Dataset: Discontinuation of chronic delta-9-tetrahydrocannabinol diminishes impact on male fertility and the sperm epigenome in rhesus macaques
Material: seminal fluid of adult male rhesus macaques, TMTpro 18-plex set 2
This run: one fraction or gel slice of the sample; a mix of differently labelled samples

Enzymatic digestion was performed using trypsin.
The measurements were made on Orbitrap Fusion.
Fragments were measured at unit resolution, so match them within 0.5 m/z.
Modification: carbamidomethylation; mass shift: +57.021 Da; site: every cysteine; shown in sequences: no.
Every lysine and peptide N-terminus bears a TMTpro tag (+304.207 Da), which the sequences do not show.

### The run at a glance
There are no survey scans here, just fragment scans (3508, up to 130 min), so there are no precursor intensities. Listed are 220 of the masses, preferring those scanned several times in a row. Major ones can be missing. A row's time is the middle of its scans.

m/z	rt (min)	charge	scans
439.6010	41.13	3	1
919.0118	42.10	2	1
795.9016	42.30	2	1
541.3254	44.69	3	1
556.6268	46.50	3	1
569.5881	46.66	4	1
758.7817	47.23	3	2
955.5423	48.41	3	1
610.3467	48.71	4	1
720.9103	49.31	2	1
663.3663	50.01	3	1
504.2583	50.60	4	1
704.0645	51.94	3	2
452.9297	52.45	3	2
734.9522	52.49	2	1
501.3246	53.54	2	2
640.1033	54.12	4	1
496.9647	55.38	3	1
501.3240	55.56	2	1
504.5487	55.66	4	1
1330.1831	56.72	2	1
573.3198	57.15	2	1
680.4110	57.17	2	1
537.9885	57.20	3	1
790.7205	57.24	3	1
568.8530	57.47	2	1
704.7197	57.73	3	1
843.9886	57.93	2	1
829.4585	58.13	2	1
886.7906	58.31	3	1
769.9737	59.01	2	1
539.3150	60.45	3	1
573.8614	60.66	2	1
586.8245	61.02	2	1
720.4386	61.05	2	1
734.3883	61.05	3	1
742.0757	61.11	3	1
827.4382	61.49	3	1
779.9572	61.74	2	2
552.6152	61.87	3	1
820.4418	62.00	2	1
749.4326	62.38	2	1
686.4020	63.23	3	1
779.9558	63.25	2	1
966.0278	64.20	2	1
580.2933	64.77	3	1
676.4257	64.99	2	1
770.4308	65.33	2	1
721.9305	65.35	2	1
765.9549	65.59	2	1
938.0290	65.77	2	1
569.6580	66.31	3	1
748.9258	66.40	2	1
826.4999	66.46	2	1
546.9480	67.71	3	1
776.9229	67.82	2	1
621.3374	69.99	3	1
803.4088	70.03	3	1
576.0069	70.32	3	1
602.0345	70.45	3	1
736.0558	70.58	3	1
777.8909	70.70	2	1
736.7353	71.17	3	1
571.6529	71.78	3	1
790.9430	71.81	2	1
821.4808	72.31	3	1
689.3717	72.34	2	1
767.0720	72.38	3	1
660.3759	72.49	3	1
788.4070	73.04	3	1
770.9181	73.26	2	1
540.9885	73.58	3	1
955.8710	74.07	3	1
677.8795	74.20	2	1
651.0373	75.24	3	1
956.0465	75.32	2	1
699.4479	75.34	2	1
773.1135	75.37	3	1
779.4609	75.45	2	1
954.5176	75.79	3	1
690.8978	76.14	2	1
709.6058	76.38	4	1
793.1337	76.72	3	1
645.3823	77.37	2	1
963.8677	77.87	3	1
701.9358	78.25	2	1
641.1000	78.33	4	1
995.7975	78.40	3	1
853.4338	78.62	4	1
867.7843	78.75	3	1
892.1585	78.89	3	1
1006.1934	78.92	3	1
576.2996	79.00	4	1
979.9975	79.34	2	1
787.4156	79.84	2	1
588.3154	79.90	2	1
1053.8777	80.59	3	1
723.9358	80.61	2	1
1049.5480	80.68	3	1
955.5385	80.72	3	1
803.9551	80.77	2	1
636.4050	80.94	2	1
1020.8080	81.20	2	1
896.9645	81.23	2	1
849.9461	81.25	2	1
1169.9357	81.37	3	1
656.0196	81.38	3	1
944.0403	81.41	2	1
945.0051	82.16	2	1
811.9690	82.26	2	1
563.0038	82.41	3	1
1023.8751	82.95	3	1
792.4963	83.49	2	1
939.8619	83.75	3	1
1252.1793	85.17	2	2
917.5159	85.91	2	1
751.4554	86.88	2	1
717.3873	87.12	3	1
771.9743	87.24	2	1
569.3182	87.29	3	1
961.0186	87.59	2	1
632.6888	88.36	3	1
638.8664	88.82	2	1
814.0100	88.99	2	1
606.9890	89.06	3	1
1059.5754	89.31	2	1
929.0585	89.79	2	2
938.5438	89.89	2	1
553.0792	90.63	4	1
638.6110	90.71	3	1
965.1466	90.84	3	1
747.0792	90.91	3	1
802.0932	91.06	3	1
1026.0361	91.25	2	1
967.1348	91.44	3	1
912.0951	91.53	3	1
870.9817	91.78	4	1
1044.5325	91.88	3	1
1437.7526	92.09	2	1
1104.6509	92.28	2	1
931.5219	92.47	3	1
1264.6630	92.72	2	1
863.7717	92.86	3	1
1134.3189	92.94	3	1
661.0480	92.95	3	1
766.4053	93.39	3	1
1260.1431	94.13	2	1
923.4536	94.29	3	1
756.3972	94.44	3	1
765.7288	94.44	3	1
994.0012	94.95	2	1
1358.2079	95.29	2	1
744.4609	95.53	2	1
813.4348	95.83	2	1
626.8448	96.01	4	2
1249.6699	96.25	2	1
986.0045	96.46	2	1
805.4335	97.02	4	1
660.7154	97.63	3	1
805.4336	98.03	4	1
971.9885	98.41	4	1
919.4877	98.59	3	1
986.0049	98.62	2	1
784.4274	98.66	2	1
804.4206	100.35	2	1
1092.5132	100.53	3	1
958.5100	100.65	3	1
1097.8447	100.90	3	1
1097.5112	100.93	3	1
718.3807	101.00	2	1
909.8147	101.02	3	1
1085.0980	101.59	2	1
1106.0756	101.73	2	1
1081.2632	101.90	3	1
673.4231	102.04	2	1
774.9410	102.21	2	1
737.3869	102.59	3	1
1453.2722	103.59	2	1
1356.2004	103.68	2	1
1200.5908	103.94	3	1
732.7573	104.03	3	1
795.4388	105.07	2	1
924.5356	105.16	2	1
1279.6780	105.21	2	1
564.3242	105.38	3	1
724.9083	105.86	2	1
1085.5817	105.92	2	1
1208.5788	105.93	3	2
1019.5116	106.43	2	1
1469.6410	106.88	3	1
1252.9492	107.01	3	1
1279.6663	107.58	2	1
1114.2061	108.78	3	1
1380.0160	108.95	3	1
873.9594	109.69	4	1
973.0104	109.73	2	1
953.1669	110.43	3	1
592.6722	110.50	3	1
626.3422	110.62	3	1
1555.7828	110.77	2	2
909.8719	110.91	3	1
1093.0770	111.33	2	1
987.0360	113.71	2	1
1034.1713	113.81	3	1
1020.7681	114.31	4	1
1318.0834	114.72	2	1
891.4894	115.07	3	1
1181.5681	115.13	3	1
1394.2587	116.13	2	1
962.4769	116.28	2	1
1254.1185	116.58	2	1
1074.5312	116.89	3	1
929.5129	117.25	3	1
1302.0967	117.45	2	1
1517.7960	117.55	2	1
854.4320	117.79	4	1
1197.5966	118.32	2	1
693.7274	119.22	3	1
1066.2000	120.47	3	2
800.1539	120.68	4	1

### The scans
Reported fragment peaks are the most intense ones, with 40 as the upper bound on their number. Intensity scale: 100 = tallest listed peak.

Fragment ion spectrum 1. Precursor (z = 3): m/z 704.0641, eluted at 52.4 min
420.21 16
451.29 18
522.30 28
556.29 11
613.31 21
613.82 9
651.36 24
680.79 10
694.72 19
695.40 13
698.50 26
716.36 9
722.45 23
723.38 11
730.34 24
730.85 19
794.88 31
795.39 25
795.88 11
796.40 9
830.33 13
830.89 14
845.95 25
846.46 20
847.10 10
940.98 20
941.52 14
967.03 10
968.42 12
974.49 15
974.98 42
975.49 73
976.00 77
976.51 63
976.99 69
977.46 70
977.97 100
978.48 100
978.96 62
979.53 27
Peaks accounted for:
y1 +K	451.29
y2 +A	522.30
y3 +E	651.36
y4 +A	722.45
y7²⁺ +KNY	716.36
y9²⁺ +VC	845.95
b1 +D	420.21
b4²⁺ +VCK	556.29
b5²⁺ +N	613.31
b7²⁺ +YA	730.34
b8²⁺ +E	794.88
b9²⁺ +A	830.89
y4 M+1	723.38
Top hit: DVCKNYAEAK, 99%
Protein: Albumin (ALB, Q28522)

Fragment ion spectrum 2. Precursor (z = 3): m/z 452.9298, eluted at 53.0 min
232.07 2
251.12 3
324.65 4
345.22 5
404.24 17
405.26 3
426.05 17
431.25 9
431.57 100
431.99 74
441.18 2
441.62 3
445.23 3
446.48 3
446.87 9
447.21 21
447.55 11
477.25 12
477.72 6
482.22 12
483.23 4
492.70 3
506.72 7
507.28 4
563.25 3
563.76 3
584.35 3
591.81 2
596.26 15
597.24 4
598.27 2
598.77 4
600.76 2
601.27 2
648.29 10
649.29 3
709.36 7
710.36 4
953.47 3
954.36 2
Peaks accounted for:
y2 +GR	232.07
y3 +L	345.22
y4 +H	482.22
y5 +N	596.26
y6 +I	709.36
y8 +PM[+15.9949]	953.47
y8²⁺	477.25
b1 +V	404.24
b3 +PM[+15.9949]	648.29
b6²⁺ +INH	506.72
b7²⁺ +L	563.25
b8²⁺ +G	591.81
precursor-H2O³⁺	447.21
b1 M+1	405.26
y5 M+1	597.24
b3 M+1	649.29
y6 M+1	710.36
y8 M+1	954.36
Top hit: VPM[+15.9949]INHLGR, 99%
Protein: Alpha-1-antitrypsin (LOC701220, A0A5F8ANV5)

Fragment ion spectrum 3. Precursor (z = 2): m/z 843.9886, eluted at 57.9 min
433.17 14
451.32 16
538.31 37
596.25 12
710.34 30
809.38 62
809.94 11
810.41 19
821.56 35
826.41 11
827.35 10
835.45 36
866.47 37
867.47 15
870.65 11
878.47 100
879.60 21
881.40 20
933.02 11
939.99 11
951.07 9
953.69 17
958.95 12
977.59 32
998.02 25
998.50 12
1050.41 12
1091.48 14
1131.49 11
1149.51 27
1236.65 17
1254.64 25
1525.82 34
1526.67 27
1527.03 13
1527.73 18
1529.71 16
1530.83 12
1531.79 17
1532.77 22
Peaks accounted for:
y1 +K	451.32
y2 +S	538.31
y5 +PSV	821.56
y6 +G	878.47
y7 +V	977.59
y8 +N	1091.48
y9 +Y	1254.64
b1 +Q	433.17
b2 +Y	596.25
b3 +N	710.34
b4 +V	809.38
b5 +G	866.47
b7 +PS	1050.41
b8 +V	1149.51
b9 +S	1236.65
b8-H2O	1131.49
b5 M+1	867.47
y6 M+1	879.60
Top hit: QYNVGPSVSK, 99%
Protein: Fibronectin (FN1, G7N8U7)

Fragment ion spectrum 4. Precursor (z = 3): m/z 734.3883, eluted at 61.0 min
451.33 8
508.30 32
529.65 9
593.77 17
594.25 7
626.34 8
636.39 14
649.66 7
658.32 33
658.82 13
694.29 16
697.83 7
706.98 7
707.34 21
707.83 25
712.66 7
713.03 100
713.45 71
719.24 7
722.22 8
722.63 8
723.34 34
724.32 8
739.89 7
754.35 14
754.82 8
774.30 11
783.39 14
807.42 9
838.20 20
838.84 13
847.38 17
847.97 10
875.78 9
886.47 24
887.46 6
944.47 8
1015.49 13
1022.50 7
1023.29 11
Peaks accounted for:
y1 +K	451.33
y2 +G	508.30
y3 +Q	636.39
y4 +S	723.34
y5 +Y	886.47
y6 +E	1015.49
y9²⁺ +HNQ	697.83
y10²⁺ +L	754.35
b3 +M[+15.9949]IE	694.29
b4 +L	807.42
b5 +H	944.47
b6²⁺ +N	529.65
b7²⁺ +Q	593.77
b8²⁺ +E	658.32
b9²⁺ +Y	739.89
b10²⁺ +S	783.39
b11²⁺ +Q	847.38
b10-H2O²⁺	774.30
b11-NH3²⁺ or b11-H2O²⁺	838.84
b12²⁺ or y12²⁺	875.78
y4 M+1	724.32
y5 M+1	887.46
Top hit: M[+15.9949]IELHNQEYSQGK, 99%
Protein: Cathepsin L1 preproprotein (CTSL1, H9EX37)

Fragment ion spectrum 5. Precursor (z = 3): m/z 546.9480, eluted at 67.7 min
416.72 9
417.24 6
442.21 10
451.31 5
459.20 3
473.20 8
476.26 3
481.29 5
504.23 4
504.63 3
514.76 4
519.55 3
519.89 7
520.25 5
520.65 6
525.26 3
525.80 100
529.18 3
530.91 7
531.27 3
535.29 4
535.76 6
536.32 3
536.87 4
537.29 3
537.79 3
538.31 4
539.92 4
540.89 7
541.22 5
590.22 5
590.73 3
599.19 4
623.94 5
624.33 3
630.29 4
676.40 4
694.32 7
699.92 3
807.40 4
Peaks accounted for:
y4	476.26
y6 +M[+15.9949]A	694.32
y7 +L	807.40
b1 +H	442.21
b4²⁺ +QM[+15.9949]D	416.72
Top hit: HQM[+15.9949]DLM[+15.9949]ATLSR, 95%
Protein: Serpin family F member 2 (SERPINF2, F7BTD3)

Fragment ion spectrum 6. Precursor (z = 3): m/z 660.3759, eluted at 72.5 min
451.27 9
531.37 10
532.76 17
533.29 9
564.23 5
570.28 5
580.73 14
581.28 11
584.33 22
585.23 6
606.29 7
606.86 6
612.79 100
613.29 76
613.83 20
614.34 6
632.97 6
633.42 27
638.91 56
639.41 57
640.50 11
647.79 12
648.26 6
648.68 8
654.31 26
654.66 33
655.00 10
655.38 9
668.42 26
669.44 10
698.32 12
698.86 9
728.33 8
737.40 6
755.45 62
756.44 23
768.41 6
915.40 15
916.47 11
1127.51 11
Peaks accounted for:
y5	584.33
y6 +A	655.38
y7 +L	768.41
y8 +M[+15.9949]	915.40
y10 +PD	1127.51
y10²⁺	564.23
y11²⁺ +P	612.79
b2 +LL	531.37
b3 +H	668.42
b4 +S	755.45
b7²⁺ +PPD	532.76
b8²⁺ +M[+15.9949]	606.29
b10²⁺ +LA	698.32
b4-H2O	737.40
precursor-H2O³⁺	654.66
y5 M+1	585.23
b3 M+1	669.44
b4 M+1	756.44
Top hit: LLHSPPDM[+15.9949]LAPLAQR, 99%
Protein: Adhesion G-protein coupled receptor G2 (EGK_20311, A0A8J8Y8Z3)

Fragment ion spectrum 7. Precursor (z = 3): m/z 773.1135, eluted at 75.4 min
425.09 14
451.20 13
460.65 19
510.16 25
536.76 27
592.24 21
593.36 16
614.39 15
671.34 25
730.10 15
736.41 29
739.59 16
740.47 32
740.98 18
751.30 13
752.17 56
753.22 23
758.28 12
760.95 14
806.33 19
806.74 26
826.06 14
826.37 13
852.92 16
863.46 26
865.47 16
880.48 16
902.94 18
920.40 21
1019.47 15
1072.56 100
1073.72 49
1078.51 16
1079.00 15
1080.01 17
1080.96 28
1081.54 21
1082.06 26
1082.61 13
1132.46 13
Peaks accounted for:
y7	1072.56
y7²⁺	536.76
y13²⁺	863.46
b3 +DGD	592.24
b4 +C	752.17
b6 +PA	920.40
b7 +V	1019.47
b8 +L	1132.46
b9-H2O²⁺ or y14³⁺	614.39
b4 M+1	753.22
y7 M+1	1073.72
Top hit: DGDCPAVLIPSKPLAR, 90%
Protein: Choline transporter-like protein (SLC44A2, F6RT54)

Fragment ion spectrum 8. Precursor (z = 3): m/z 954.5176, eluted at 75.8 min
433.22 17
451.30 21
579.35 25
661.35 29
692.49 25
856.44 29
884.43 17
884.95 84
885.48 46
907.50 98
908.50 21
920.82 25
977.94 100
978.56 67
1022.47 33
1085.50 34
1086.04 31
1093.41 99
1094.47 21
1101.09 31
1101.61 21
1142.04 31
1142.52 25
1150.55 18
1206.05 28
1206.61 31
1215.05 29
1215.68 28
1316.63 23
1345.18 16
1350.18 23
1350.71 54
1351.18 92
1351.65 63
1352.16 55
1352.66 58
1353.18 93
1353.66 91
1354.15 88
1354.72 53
Peaks accounted for:
y1 +K	451.30
y2 +Q	579.35
y3 +L	692.49
y5 +SQ	907.50
y6 +D	1022.47
y7 +Q	1150.55
y9²⁺ +WK	884.95
y13²⁺	1101.09
y15²⁺ +VE	1215.05
b1 +Q	433.22
b3 +VE	661.35
b7	1093.41
b9²⁺ +WK	856.44
b10²⁺ +Q	920.82
b11²⁺ +D	977.94
b13²⁺ +SQ	1085.50
b14²⁺ +L	1142.04
b15²⁺ +Q	1206.61
y5 M+1	908.50
b7 M+1	1094.47
Top hit: QVEGMEDWKQDSQLQK, 99%
Protein: Zinc-alpha-2-glycoprotein (AZGP1, F6YWS9)

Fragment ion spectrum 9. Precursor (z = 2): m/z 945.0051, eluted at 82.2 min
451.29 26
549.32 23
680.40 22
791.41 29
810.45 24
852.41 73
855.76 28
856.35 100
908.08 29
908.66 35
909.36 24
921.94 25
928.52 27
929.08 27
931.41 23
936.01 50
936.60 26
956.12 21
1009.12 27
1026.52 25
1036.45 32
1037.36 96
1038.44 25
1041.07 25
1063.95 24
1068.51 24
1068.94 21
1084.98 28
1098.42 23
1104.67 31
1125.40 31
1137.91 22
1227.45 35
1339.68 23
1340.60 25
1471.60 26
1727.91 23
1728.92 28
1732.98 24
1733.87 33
Peaks accounted for:
y1 +K	451.29
y5	852.41
y7 +MD	1098.42
y8 +E	1227.45
y9 +I	1340.60
y10 +M	1471.60
b2 +LM	549.32
b4 +IE	791.41
b6 +MD	1037.36
precursor-H2O²⁺	936.01
b6 M+1	1038.44
Top hit: LMIEMDGTENK, 99%
Protein: phosphopyruvate hydratase (ENO1, A0A5F8A477)

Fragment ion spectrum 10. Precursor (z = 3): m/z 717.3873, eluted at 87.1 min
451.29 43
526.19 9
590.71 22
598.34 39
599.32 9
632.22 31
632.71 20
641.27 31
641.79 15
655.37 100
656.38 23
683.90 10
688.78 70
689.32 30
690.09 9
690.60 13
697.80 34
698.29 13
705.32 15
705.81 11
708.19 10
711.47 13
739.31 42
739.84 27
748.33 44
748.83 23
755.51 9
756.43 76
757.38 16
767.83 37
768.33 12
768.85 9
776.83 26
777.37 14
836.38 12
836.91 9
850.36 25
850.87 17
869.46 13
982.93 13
Peaks accounted for:
y1 +K	451.29
y2 +F	598.34
y3 +G	655.37
y4 +T	756.43
y5 +L	869.46
b6²⁺	526.19
b7²⁺ +E	590.71
b8²⁺ +T	641.27
b9²⁺ +L	697.80
b10²⁺ +T	748.33
b11²⁺ +G	776.83
y9²⁺ or b9-H2O²⁺	688.78
precursor-H2O³⁺	711.47
y2 M+1	599.32
y3 M+1	656.38
y4 M+1	757.38
Top hit: EGFHFEETLTGFK, 99%
Protein: Phosphopentomutase (PGM2, H9EV43)

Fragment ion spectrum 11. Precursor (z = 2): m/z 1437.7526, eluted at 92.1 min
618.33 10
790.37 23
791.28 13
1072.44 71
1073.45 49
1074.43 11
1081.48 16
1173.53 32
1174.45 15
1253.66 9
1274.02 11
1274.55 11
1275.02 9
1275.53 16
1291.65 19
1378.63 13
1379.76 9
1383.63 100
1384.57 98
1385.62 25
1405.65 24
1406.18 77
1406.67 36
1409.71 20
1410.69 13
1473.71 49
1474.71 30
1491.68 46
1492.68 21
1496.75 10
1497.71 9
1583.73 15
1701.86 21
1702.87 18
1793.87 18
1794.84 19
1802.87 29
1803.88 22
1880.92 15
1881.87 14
Peaks accounted for:
y7	790.37
y10 +PGQ	1072.44
y11 +T	1173.53
y13 +PI	1383.63
y14 +L	1496.75
y15 +S	1583.73
y17 +PL	1793.87
y18 +S	1880.92
b3 +DVV	618.33
b7	1081.48
b9 +PL	1291.65
b10 +S	1378.63
b11 +L	1491.68
b13 +PI	1701.86
b14 +T	1802.87
b9-NH3	1274.55
b11-H2O	1473.71
y7 M+1	791.28
y10 M+1	1073.45
y11 M+1	1174.45
b10 M+1	1379.76
y13 M+1	1384.57
b11 M+1	1492.68
y14 M+1	1497.71
b13 M+1	1702.87
y17 M+1	1794.84
b14 M+1	1803.88
y18 M+1	1881.87
Top hit: DVVM[+15.9949]TQSPLSLPITPGQPASISCR, 90%
Protein: IGKV2-65*01 (IGKV2-65, A0AA48SG56)

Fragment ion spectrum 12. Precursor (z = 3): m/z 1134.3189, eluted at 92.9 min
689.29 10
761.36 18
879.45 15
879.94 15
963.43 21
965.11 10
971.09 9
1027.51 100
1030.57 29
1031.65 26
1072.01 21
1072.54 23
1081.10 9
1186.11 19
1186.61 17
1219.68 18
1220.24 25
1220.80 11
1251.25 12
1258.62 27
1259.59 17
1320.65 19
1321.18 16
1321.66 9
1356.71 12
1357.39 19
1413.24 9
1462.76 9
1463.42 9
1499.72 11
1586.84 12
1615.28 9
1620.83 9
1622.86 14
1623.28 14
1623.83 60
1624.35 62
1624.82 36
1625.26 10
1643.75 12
Peaks accounted for:
y7	689.29
y10 +EIV	1030.57
y12 +ID	1258.62
y17²⁺	1219.68
y19²⁺ +SD	1320.65
y22²⁺ +LED	1499.72
b4	761.36
b6 +SD	963.43
b9²⁺ +LKK	971.09
b11²⁺ +SD	1072.54
b13²⁺ +ID	1186.11
b17²⁺	1413.24
b18²⁺ +V	1462.76
b16²⁺ or y13-NH3	1356.71
y12 M+1	1259.59
Top hit: VLEDSDLKKSDIDEIVLVGGSTR, 90%
Protein: Endoplasmic reticulum chaperone BIP (HSPA5, F7C3R1)

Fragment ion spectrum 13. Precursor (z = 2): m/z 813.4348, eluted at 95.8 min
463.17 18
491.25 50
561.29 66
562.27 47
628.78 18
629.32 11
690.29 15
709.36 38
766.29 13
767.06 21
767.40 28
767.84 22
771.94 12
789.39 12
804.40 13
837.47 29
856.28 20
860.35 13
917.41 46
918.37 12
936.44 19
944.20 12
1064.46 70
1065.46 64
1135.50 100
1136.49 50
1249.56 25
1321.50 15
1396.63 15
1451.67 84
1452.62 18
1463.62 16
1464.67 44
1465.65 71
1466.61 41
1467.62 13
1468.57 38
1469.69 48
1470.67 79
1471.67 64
Peaks accounted for:
y5	561.29
y6 +E	690.29
y7 +V	789.39
y8 +A	860.35
y9 +G	917.41
y10 +F	1064.46
y11 +A	1135.50
b1 +W	491.25
b3 +AF	709.36
b4 +G	766.29
b5 +A	837.47
b6 +V	936.44
b9 +EAI	1249.56
b11 +SD	1451.67
a1	463.17
precursor-H2O²⁺	804.40
y9 M+1	918.37
b11 M+1	1452.62
Top hit: WAFGAVEAISDR, 99%
Protein: Cathepsin B (CTSB, A0A5F7ZQG5)

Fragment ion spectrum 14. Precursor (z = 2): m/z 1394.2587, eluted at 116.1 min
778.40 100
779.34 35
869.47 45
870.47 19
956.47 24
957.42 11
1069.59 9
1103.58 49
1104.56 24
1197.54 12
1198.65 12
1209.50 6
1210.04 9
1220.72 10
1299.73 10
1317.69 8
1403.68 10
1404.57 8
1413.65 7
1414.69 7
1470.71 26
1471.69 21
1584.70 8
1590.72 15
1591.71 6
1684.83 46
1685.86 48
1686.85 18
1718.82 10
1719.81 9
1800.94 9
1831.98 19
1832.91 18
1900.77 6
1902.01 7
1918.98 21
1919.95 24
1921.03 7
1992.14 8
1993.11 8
Peaks accounted for:
y9	869.47
y10 +S	956.47
y11 +L	1069.59
y13 +GA	1197.54
y15 +SE	1413.65
y16 +G	1470.71
y18 +TL	1684.83
b5	778.40
b8 +PLD	1103.58
b10 +TL	1317.69
b13 +GSE	1590.72
b15 +GA	1718.82
b16 +L	1831.98
b17 +S	1918.98
b10-H2O	1299.73
b5 M+1	779.34
y9 M+1	870.47
y10 M+1	957.42
b8 M+1	1104.56
y15 M+1	1414.69
y16 M+1	1471.69
b13 M+1	1591.71
y18 M+1	1685.86
b15 M+1	1719.81
b16 M+1	1832.91
b17 M+1	1919.95
Top hit: VTASDPLDTLGSEGALSPGGVASLLR, 90%
Protein: a variant or close relative of Putative: complement C4-A isoform 1 (C4A, H9FF97)

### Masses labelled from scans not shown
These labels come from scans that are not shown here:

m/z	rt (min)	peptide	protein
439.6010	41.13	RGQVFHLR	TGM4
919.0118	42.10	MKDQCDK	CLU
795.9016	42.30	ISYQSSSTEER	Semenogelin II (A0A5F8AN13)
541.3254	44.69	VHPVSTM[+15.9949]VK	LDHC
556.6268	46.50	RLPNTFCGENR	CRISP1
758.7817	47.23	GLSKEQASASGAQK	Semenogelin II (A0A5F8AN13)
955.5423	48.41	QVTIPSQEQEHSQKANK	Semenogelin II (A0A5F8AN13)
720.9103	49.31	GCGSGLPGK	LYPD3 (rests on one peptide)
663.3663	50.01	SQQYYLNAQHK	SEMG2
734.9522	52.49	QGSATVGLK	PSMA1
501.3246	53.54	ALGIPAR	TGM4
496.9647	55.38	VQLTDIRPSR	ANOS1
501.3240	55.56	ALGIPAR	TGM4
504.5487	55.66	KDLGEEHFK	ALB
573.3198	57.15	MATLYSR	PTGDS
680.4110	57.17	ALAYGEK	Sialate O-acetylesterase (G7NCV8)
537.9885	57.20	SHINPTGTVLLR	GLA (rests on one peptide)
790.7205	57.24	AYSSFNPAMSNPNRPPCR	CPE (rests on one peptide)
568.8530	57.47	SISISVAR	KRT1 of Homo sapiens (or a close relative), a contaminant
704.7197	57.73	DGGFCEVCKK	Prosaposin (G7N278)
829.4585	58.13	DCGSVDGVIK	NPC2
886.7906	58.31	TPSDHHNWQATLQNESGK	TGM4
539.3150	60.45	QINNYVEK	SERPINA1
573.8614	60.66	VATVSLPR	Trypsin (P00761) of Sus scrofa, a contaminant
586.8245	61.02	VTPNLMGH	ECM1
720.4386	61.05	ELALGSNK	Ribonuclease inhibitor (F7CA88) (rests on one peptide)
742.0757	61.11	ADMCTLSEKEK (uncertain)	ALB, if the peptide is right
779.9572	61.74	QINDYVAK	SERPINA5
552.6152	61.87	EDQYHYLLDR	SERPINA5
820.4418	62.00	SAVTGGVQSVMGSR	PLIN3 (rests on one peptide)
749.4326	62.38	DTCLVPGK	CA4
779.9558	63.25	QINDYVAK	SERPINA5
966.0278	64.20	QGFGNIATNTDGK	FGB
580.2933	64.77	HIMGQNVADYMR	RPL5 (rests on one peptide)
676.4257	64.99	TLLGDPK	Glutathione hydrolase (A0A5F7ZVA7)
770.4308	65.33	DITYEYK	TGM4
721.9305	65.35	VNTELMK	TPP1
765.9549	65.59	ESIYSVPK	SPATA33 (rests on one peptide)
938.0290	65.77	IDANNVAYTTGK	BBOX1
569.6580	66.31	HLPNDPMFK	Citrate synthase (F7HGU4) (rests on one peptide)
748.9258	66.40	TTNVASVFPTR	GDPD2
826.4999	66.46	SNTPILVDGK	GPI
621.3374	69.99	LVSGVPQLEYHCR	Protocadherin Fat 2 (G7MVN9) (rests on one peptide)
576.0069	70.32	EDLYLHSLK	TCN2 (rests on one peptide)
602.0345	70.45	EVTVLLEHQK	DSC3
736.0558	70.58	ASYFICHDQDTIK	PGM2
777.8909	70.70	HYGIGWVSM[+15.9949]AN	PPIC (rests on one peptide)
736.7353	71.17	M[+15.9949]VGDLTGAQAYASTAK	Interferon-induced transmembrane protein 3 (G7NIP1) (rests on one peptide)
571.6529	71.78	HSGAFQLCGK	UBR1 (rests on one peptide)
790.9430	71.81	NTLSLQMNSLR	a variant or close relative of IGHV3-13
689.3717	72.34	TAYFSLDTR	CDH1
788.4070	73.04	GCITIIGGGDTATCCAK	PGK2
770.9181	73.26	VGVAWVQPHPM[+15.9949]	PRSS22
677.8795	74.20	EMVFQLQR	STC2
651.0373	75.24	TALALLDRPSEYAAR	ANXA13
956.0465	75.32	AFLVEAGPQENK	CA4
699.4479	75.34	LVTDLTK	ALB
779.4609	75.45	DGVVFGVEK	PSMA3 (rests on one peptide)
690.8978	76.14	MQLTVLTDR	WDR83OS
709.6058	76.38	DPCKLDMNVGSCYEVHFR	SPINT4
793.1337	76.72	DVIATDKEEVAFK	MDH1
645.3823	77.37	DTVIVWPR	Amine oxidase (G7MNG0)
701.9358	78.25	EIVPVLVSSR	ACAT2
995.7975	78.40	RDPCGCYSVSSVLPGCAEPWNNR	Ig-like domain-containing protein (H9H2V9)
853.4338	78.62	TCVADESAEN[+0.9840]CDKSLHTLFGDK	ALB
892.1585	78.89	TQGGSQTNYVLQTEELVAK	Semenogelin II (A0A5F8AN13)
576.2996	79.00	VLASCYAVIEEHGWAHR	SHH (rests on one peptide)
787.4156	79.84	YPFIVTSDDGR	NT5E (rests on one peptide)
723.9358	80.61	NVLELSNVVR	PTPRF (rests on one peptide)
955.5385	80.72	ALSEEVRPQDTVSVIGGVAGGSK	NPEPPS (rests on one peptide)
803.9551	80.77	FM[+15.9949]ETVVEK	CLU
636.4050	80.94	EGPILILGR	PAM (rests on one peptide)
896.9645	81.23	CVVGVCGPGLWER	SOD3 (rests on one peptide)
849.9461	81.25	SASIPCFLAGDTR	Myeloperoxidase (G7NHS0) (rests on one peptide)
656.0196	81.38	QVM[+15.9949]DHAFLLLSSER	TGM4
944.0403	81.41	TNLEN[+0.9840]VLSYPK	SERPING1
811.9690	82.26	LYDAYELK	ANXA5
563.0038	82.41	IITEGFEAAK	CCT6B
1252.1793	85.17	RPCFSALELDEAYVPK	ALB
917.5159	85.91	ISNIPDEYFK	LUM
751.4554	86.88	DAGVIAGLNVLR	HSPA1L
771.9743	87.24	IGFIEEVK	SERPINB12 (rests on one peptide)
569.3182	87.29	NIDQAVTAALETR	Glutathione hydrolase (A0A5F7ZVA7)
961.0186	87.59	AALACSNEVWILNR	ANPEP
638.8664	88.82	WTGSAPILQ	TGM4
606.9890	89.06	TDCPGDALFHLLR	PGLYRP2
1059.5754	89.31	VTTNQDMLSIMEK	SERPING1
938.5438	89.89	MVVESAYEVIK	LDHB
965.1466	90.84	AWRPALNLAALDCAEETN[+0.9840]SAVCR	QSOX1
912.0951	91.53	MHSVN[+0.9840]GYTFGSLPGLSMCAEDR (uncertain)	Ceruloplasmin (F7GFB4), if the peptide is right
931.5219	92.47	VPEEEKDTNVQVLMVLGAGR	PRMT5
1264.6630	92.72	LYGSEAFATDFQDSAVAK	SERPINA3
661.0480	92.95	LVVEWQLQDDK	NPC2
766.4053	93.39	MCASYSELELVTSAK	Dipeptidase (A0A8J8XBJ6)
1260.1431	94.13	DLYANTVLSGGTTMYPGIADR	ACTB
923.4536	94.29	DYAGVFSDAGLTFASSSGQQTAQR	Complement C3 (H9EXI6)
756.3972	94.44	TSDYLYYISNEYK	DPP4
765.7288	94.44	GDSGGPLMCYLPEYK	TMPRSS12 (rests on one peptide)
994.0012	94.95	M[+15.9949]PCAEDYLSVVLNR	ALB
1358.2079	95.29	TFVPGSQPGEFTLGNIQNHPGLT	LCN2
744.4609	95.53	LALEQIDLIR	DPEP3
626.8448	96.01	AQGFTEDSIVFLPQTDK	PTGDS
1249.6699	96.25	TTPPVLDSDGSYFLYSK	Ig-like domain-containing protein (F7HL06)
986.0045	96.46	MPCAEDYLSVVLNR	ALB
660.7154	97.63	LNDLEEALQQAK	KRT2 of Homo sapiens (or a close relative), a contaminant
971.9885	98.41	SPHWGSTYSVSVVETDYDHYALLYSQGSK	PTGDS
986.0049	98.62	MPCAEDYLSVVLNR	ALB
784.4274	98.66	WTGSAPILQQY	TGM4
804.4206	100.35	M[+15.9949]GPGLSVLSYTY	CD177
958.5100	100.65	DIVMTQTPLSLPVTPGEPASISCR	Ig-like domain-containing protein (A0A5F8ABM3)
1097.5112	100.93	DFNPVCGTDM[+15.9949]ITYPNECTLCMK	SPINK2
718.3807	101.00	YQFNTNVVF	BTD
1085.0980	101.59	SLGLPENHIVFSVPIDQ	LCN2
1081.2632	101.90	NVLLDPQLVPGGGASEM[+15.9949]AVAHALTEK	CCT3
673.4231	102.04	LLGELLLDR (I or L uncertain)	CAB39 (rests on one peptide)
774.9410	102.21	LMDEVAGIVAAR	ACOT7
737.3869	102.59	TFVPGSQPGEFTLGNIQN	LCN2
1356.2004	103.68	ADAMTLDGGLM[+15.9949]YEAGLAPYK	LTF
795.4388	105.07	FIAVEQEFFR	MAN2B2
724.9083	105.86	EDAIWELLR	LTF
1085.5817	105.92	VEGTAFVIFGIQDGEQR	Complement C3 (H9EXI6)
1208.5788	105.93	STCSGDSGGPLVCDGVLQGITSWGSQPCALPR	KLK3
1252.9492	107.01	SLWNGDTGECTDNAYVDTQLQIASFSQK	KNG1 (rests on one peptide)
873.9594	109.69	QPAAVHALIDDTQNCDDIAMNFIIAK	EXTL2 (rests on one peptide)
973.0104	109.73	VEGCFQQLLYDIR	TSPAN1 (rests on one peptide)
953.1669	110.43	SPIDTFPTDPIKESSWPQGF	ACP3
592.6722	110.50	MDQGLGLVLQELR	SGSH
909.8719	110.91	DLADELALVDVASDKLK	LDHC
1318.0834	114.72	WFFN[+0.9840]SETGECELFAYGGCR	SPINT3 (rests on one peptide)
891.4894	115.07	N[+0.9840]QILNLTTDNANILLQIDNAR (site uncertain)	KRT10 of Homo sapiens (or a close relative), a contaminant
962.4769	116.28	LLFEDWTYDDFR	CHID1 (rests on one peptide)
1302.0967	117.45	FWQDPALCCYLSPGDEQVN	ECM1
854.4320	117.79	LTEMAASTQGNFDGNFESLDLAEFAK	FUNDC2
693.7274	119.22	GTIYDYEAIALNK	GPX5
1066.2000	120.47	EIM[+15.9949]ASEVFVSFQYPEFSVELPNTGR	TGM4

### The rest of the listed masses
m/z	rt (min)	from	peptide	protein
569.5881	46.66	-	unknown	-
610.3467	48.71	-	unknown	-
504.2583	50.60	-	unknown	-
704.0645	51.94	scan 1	DVCKNYAEAK	ALB
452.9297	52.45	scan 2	VPM[+15.9949]INHLGR	Alpha-1-antitrypsin (A0A5F8ANV5)
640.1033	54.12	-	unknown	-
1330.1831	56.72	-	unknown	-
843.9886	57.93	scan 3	QYNVGPSVSK	FN1
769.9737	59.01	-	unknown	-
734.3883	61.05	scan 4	M[+15.9949]IELHNQEYSQGK	CTSL1
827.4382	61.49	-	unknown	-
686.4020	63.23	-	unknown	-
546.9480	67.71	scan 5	HQM[+15.9949]DLM[+15.9949]ATLSR	SERPINF2
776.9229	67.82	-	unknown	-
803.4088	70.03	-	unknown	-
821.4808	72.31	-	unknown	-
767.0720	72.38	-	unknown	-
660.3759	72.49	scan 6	LLHSPPDM[+15.9949]LAPLAQR	Adhesion G-protein coupled receptor G2 (A0A8J8Y8Z3)
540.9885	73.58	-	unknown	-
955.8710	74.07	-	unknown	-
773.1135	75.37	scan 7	DGDCPAVLIPSKPLAR	SLC44A2
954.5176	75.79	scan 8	QVEGMEDWKQDSQLQK	AZGP1
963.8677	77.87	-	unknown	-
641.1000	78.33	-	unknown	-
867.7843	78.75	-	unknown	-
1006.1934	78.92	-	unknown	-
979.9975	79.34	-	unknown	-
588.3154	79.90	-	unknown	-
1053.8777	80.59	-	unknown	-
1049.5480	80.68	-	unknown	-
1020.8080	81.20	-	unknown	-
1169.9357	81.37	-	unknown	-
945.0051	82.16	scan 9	LMIEMDGTENK	ENO1
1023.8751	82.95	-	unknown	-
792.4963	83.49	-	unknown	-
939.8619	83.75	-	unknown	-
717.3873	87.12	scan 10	EGFHFEETLTGFK	PGM2
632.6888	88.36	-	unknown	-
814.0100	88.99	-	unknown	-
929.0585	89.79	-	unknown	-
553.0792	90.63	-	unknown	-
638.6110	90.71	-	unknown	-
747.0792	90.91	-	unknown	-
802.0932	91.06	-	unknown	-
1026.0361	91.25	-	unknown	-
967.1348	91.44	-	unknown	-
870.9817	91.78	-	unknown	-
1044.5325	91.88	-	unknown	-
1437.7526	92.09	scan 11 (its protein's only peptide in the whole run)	DVVM[+15.9949]TQSPLSLPITPGQPASISCR	IGKV2-65 (rests on one peptide)
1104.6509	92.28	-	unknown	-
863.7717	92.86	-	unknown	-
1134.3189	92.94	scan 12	VLEDSDLKKSDIDEIVLVGGSTR	HSPA5
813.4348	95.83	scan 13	WAFGAVEAISDR	CTSB
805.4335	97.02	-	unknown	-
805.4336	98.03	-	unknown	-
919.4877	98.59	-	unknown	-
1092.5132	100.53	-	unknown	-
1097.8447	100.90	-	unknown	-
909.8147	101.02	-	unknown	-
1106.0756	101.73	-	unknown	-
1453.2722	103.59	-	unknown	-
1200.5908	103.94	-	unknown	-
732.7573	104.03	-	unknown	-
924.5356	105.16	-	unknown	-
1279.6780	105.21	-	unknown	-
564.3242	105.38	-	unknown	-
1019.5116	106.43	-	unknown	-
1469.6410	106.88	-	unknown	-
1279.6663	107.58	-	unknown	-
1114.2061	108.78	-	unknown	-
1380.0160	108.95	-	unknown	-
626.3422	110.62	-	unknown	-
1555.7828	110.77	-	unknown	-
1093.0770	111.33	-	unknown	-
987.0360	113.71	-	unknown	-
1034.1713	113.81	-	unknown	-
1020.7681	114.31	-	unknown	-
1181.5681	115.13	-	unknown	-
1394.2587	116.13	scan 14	VTASDPLDTLGSEGALSPGGVASLLR	a variant or close relative of C4A
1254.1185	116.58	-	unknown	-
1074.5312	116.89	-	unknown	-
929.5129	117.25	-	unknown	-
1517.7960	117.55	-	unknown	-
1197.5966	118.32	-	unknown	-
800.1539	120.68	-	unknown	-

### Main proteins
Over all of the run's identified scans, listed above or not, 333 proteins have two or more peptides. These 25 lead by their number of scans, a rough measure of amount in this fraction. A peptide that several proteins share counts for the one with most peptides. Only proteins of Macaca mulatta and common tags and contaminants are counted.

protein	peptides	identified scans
Albumin (ALB, Q28522)	59	160
Protein-glutamine gamma-glutamyltransferase 4 (TGM4, A0A5F8AHV0)	43	100
Semenogelin II (A0A5F8AN13)	55	95
Serpin family A member 5 (SERPINA5, A0A5F8AF89)	17	63
Lactotransferrin (LTF, F7BYZ5)	22	50
Keratin, type II cytoskeletal 1 (KRT1, P04264, Homo sapiens), a common contaminant	13	39
Prostaglandin-H2 D-isomerase (PTGDS, F7EEW0)	14	33
WAP four-disulfide core domain protein 5 (SLPI, A0A5F7ZQ54)	11	33
Ig-like domain-containing protein (F7HL06)	15	27
Lipocalin 2 (LCN2, H9H4D4)	20	26
acid phosphatase (ACP3, F7FVP6)	5	25
Semenogelin-2 (SEMG2, Q95196)	20	24
Extracellular matrix protein 1 (ECM1, A0A5K1UPK1)	17	23
Prostate-specific antigen (KLK3, P33619)	11	23
Lysozyme C (LYZ, P30201)	15	22
Cystatin E/M (CST6, A0A5F8AIP9)	6	21
Complement C3 (C3, H9EXI6)	16	20
Serpin family A member 3 (SERPINA3, F6SL92)	14	20
Cystatin-C (CST3, O19092)	9	20
NPC intracellular cholesterol transporter 2 (NPC2, I0FNJ1)	7	20
Alpha-1-antitrypsin (SERPINA1, F6U0C8)	14	19
Glutathione hydrolase (LOC700936, A0A5F7ZVA7)	10	19
Serotransferrin (TF, F7DHR8)	12	18
Ig-like domain-containing protein (F7GMK4)	5	18
Keratin, type I cytoskeletal 10 (KRT10, P13645, Homo sapiens), a common contaminant	10	17